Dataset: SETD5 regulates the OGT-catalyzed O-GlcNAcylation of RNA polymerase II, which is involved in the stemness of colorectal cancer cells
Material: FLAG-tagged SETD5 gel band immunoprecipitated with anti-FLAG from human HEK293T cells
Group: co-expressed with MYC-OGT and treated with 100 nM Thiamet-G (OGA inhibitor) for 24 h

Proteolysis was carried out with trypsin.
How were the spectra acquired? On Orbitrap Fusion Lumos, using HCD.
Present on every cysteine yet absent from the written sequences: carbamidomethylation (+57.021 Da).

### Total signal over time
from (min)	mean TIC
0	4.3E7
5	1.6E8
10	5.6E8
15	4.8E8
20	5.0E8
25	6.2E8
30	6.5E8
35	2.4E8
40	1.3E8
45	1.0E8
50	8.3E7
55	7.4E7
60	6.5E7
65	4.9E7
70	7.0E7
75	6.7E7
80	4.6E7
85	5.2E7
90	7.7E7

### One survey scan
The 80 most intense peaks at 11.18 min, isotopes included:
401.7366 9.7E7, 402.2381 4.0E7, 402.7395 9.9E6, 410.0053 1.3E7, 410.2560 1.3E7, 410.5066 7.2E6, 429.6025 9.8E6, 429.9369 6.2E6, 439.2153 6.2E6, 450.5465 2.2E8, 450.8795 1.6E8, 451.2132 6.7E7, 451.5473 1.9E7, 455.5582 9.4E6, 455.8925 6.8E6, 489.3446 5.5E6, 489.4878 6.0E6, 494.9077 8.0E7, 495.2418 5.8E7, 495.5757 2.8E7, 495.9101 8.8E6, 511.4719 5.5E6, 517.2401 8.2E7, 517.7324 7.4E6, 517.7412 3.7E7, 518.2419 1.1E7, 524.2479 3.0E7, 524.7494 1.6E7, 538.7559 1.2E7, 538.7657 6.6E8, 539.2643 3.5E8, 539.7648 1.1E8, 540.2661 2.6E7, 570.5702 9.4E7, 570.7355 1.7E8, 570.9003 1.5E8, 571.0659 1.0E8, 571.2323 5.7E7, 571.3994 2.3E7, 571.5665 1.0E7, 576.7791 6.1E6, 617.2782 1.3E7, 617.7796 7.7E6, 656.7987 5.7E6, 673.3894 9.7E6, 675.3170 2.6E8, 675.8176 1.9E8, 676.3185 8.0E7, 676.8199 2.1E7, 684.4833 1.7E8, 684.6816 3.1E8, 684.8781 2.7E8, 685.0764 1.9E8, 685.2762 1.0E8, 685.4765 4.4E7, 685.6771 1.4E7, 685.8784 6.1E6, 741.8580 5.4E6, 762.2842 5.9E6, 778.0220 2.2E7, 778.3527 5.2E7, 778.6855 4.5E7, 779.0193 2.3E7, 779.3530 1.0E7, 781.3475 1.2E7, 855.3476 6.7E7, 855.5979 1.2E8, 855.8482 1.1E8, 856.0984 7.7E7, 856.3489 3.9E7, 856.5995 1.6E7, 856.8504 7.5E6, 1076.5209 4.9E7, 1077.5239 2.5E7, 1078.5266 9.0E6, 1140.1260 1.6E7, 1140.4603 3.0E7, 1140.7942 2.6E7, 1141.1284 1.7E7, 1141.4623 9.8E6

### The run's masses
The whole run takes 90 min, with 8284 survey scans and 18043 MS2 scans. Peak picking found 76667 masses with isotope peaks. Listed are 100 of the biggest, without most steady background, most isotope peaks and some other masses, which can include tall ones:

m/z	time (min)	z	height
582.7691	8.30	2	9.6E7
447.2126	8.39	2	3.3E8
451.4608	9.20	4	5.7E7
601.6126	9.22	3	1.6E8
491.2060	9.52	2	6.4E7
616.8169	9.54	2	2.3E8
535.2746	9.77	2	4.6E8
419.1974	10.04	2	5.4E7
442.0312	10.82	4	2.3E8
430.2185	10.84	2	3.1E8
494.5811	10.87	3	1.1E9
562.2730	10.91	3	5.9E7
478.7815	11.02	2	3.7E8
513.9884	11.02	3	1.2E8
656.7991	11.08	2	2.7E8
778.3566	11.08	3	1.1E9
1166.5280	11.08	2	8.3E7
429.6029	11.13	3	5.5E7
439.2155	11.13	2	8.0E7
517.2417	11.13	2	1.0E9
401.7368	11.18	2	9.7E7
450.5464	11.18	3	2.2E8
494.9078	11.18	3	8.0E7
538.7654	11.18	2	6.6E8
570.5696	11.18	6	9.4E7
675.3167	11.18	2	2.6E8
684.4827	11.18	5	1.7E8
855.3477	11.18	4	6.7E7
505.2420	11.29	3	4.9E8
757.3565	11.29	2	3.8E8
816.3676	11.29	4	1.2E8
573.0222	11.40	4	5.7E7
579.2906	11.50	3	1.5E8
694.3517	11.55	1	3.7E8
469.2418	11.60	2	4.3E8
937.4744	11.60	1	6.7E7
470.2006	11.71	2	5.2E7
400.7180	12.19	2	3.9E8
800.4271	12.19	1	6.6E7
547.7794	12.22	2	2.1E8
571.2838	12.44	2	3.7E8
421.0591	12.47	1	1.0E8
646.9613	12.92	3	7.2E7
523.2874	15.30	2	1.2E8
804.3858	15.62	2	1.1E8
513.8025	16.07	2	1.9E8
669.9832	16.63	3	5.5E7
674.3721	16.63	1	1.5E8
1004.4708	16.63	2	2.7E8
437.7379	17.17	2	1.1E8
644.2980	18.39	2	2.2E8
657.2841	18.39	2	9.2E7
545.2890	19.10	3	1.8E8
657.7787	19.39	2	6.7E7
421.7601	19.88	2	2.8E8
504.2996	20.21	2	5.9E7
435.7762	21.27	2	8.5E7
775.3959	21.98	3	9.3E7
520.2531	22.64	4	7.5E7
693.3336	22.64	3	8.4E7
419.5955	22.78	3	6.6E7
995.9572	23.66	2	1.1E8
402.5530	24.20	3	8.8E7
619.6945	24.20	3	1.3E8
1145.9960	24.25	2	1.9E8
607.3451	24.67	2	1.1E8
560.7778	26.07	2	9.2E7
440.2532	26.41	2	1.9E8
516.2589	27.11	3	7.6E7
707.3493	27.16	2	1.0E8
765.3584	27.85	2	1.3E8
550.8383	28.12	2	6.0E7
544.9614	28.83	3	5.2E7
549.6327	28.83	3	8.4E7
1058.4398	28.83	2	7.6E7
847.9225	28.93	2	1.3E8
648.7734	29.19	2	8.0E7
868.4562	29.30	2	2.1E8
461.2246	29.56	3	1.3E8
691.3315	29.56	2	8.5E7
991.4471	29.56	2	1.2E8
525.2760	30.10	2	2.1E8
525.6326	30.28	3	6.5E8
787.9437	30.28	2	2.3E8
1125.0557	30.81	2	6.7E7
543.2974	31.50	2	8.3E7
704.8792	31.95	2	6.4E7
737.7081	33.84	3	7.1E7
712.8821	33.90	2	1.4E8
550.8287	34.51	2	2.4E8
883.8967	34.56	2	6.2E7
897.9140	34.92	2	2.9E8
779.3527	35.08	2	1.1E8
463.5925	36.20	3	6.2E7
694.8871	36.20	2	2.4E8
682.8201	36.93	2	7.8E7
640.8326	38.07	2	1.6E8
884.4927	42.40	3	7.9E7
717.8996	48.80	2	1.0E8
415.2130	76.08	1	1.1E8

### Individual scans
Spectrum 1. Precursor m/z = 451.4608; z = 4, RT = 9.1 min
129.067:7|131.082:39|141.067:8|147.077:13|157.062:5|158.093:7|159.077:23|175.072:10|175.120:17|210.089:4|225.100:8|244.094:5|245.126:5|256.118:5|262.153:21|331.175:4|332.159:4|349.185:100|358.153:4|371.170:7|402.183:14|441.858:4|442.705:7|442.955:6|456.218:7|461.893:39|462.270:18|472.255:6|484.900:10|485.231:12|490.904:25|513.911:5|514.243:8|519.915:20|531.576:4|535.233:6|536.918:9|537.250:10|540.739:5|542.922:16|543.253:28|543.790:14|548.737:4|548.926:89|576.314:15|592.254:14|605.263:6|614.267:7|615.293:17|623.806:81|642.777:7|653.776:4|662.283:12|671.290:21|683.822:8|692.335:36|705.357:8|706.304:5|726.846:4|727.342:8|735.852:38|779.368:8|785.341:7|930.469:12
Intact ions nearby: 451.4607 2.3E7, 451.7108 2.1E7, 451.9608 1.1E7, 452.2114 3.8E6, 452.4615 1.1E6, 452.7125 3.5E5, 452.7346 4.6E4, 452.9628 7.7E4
Rank 1: GTSSSHCRPQENISSR 0.99
Annotated peaks: y1 +R 175.120, y2 +S 262.153, y3 +S 349.185, y4 +I 462.270, y5 +N 576.314, y6 +E 705.357, y8 +PQ 930.469, y9^2+ +R 543.790, y10^2+ +C 623.806, y11^2+ +H 692.335, y11^3+ 461.893, y12^2+ +S 735.852, y12^3+ 490.904, y13^2+ +S 779.368, y13^3+ 519.915, y14^3+ +S 548.926, b2 +GT 159.077, b11^2+ 614.267, b12^2+ +N 671.290, y1-NH3 158.093, y2-NH3 245.126, y3-H2O 331.175, y3-NH3 332.159, y10-NH3^2+ 615.293, y11-NH3^2+ 683.822, y12-H2O^2+ 726.846, y12-NH3^2+ 727.342, b2-H2O 141.067, b10-H2O^2+ 540.739, b11-H2O^2+ 605.263, b12-H2O^2+ 662.283, a2 131.082, int(SS-CO) 147.077, int(SS-H2O) 157.062, int(SS) 175.072, int(SH) 225.100, int(EN) 244.094

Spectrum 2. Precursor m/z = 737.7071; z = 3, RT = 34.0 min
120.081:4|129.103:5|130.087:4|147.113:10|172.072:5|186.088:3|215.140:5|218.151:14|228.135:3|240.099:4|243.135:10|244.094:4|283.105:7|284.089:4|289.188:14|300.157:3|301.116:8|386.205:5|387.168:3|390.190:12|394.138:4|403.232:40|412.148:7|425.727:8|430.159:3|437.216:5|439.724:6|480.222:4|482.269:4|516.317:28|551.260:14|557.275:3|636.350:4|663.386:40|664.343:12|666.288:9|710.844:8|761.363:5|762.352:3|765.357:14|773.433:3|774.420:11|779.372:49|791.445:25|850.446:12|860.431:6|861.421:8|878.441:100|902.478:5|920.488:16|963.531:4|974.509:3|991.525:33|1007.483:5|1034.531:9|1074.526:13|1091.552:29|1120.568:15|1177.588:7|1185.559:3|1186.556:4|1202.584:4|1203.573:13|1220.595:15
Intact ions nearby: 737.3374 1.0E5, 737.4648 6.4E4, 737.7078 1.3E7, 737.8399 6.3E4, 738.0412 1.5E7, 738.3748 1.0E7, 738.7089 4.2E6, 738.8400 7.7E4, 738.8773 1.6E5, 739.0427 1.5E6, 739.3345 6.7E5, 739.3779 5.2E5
Rank 1: LGEHNIDVLEGNEQFINAAK 0.99
Annotated peaks: y1 +K 147.113, y2 +A 218.151, y3 +A 289.188, y4 +N 403.232, y5 +I 516.317, y6 +F 663.386, y7 +Q 791.445, y8 +E 920.488, y9 +N 1034.531, y10 +G 1091.552, y11 +E 1220.595, b3 +LGE 300.157, b4 +H 437.216, b5 +N 551.260, b6 +I 664.343, b7 +D 779.372, b7^2+ 390.190, b8 +V 878.441, b8^2+ 439.724, b9 +L 991.525, b10 +E 1120.568, b11 +G 1177.588, b13^2+ +NE 710.844, y1-H2O 129.103, y1-NH3 130.087, y4-NH3 386.205, y7-NH3 774.420, y8-H2O 902.478, y10-NH3 1074.526, y11-H2O 1202.584, y11-NH3 1203.573, b7-H2O 761.363, b7-NH3 762.352, b8-H2O 860.431, b8-NH3 861.421, a6 636.350, a8 850.446, a9 963.531, int(GN) 172.072, int(NA) 186.088, int(LE-CO) 215.140, int(NI) 228.135, int(LE) 243.135, int(NE) 244.094, int(EGN-H2O) 283.105, int(EGN) 301.116, int(EGNE) 430.159, int(HNID) 480.222, immonium F 120.081

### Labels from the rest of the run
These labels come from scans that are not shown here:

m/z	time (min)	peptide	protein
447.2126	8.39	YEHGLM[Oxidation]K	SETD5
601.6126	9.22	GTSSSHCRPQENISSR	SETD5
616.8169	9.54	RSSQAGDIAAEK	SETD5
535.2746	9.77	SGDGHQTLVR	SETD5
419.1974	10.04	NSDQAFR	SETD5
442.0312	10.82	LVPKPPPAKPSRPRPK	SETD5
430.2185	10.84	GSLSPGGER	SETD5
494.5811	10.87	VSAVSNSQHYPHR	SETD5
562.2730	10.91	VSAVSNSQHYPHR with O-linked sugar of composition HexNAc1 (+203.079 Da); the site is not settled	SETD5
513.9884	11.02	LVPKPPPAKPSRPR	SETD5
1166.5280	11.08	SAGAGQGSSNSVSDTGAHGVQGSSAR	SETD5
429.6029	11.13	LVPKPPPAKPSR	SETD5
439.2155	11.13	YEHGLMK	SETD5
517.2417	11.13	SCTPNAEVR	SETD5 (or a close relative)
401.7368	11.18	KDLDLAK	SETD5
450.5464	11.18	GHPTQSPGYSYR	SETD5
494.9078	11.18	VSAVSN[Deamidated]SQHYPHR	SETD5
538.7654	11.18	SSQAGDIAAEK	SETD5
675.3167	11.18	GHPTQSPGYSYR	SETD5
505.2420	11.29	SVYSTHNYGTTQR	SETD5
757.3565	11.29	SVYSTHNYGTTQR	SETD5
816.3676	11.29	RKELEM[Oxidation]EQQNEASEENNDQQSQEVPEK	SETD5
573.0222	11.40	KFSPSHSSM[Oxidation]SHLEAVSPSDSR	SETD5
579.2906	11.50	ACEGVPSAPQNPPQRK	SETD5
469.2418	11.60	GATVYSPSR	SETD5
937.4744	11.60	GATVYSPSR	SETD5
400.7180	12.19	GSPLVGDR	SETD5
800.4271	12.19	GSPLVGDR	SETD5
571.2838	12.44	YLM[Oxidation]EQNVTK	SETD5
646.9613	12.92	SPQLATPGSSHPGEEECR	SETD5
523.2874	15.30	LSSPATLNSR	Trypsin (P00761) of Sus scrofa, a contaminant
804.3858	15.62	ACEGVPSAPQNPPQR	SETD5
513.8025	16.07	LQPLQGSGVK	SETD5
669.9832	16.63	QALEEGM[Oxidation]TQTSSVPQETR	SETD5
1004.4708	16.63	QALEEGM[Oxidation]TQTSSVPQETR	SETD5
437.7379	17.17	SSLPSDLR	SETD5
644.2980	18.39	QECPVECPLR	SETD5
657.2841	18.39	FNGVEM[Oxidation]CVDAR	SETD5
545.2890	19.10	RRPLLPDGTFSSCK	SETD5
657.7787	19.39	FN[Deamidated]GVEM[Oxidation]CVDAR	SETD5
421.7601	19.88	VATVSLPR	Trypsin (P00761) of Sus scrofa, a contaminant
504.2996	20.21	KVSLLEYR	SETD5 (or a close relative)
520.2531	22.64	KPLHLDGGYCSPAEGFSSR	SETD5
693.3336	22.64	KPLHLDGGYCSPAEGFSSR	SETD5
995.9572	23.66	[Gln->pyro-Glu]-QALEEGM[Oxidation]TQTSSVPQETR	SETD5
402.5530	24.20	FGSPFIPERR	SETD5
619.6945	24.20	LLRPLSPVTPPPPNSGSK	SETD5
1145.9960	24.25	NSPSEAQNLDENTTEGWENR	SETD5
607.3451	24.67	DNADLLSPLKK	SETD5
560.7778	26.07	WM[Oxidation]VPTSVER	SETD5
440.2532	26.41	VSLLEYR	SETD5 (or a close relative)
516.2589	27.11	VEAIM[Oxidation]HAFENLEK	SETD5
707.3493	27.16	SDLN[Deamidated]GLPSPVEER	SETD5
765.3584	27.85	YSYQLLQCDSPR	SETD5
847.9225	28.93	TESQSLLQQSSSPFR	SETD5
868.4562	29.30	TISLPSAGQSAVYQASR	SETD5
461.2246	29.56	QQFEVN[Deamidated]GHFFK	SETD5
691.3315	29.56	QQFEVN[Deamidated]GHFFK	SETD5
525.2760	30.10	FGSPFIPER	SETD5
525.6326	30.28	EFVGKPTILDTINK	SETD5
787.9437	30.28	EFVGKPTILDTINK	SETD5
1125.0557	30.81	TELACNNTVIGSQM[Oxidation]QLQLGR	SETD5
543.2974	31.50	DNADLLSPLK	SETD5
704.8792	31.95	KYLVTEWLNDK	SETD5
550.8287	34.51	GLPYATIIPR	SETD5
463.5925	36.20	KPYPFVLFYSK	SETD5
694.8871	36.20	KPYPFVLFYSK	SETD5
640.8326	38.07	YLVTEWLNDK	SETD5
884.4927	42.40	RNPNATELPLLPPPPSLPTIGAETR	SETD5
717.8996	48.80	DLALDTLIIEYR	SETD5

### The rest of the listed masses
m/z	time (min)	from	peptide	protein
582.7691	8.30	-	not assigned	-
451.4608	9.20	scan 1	GTSSSHCRPQENISSR	SETD5
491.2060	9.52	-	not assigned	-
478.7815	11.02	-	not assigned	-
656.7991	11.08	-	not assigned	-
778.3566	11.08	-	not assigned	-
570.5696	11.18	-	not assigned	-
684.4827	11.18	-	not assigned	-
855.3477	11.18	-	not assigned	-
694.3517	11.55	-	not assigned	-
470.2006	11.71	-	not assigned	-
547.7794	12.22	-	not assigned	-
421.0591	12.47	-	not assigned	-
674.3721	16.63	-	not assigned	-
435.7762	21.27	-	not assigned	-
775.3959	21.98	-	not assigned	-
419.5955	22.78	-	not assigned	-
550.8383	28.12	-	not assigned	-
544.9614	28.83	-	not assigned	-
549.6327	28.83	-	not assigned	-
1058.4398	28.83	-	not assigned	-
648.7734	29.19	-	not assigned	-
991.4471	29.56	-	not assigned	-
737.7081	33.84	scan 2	LGEHNIDVLEGNEQFINAAK	Trypsin (P00761) of Sus scrofa, a contaminant
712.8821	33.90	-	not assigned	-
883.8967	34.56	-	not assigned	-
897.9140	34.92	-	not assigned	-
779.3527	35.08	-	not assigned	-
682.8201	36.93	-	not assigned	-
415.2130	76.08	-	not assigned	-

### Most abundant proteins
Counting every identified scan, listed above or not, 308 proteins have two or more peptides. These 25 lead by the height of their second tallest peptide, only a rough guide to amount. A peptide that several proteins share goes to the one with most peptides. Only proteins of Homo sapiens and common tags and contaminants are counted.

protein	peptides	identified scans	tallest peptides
Histone-lysine N-methyltransferase SETD5 (SETD5, Q9C0A6)	325	1507	1.1E9 1.0E9 1.0E9
Trypsin (P00761, Sus scrofa), a common contaminant	20	62	2.8E8 1.2E8 7.1E7
Keratin, type II cytoskeletal 1 (KRT1, P04264), a common contaminant	56	117	4.6E7 3.1E7 2.3E7
Keratin, type I cytoskeletal 10 (KRT10, P13645), a common contaminant	37	76	2.0E7 1.8E7 1.2E7
Kinesin-like protein KIF11 (KIF11, P52732)	73	142	2.1E7 1.7E7 1.7E7
Keratin, type I cytoskeletal 9 (KRT9, P35527), a common contaminant	43	87	2.5E7 1.5E7 1.2E7
Keratin, type II cytoskeletal 2 epidermal (KRT2, P35908), a common contaminant	35	51	1.2E7 8.9E6 7.7E6
Ubiquitin-ribosomal protein eL40 fusion protein (UBA52, P62987) (or a close relative)	4	12	8.3E6 7.1E6 5.4E6
Alpha-S1-casein (CSN1S1, P02662, Bos taurus), a common contaminant	16	19	1.1E7 6.1E6 3.9E6
Albumin (ALB, P02769, Bos taurus), a common contaminant	38	57	6.9E6 5.3E6 4.9E6
Nucleophosmin (NPM1, P06748)	7	12	4.7E6 3.3E6 7.3E5
Myosin-9 (MYH9, P35579)	85	116	3.0E6 2.9E6 2.2E6
Heterogeneous nuclear ribonucleoprotein U (HNRNPU, Q00839)	18	27	3.1E6 2.8E6 2.7E6
Ubiquitin carboxyl-terminal hydrolase 9X (USP9X, Q93008)	60	87	5.0E6 2.6E6 2.4E6
Tubulin beta chain (TUBB, P07437)	19	35	3.0E6 2.5E6 2.2E6
Structural maintenance of chromosomes flexible hinge domain-containing protein 1 (SMCHD1, A6NHR9)	63	83	2.5E6 2.4E6 1.5E6
RNA polymerase-associated protein CTR9 homolog (CTR9, Q6PD62)	37	46	6.2E6 2.4E6 2.2E6
Large ribosomal subunit protein uL3 (RPL3, P39023)	12	13	3.8E6 2.1E6 1.6E6
Proline-, glutamic acid- and leucine-rich protein 1 (PELP1, Q8IZL8)	21	36	2.3E6 2.0E6 1.9E6
Tubulin alpha-1B chain (TUBA1B, P68363) (or a close relative)	15	28	2.8E6 1.9E6 1.8E6
Keratin, type II cytoskeletal 5 (KRT5, P13647), a common contaminant	18	20	6.1E6 1.9E6 1.6E6
U5 small nuclear ribonucleoprotein 200 kDa helicase (SNRNP200, O75643)	59	72	2.0E6 1.8E6 1.6E6
Heterogeneous nuclear ribonucleoprotein M (HNRNPM, P52272)	20	22	4.8E6 1.8E6 1.3E6
Centrosomal protein of 164 kDa (CEP164, Q9UPV0)	26	31	2.3E6 1.7E6 8.3E5
Beta-casein (CSN2, P02666, Bos taurus), a common contaminant	4	7	1.8E7 1.7E6 1.7E5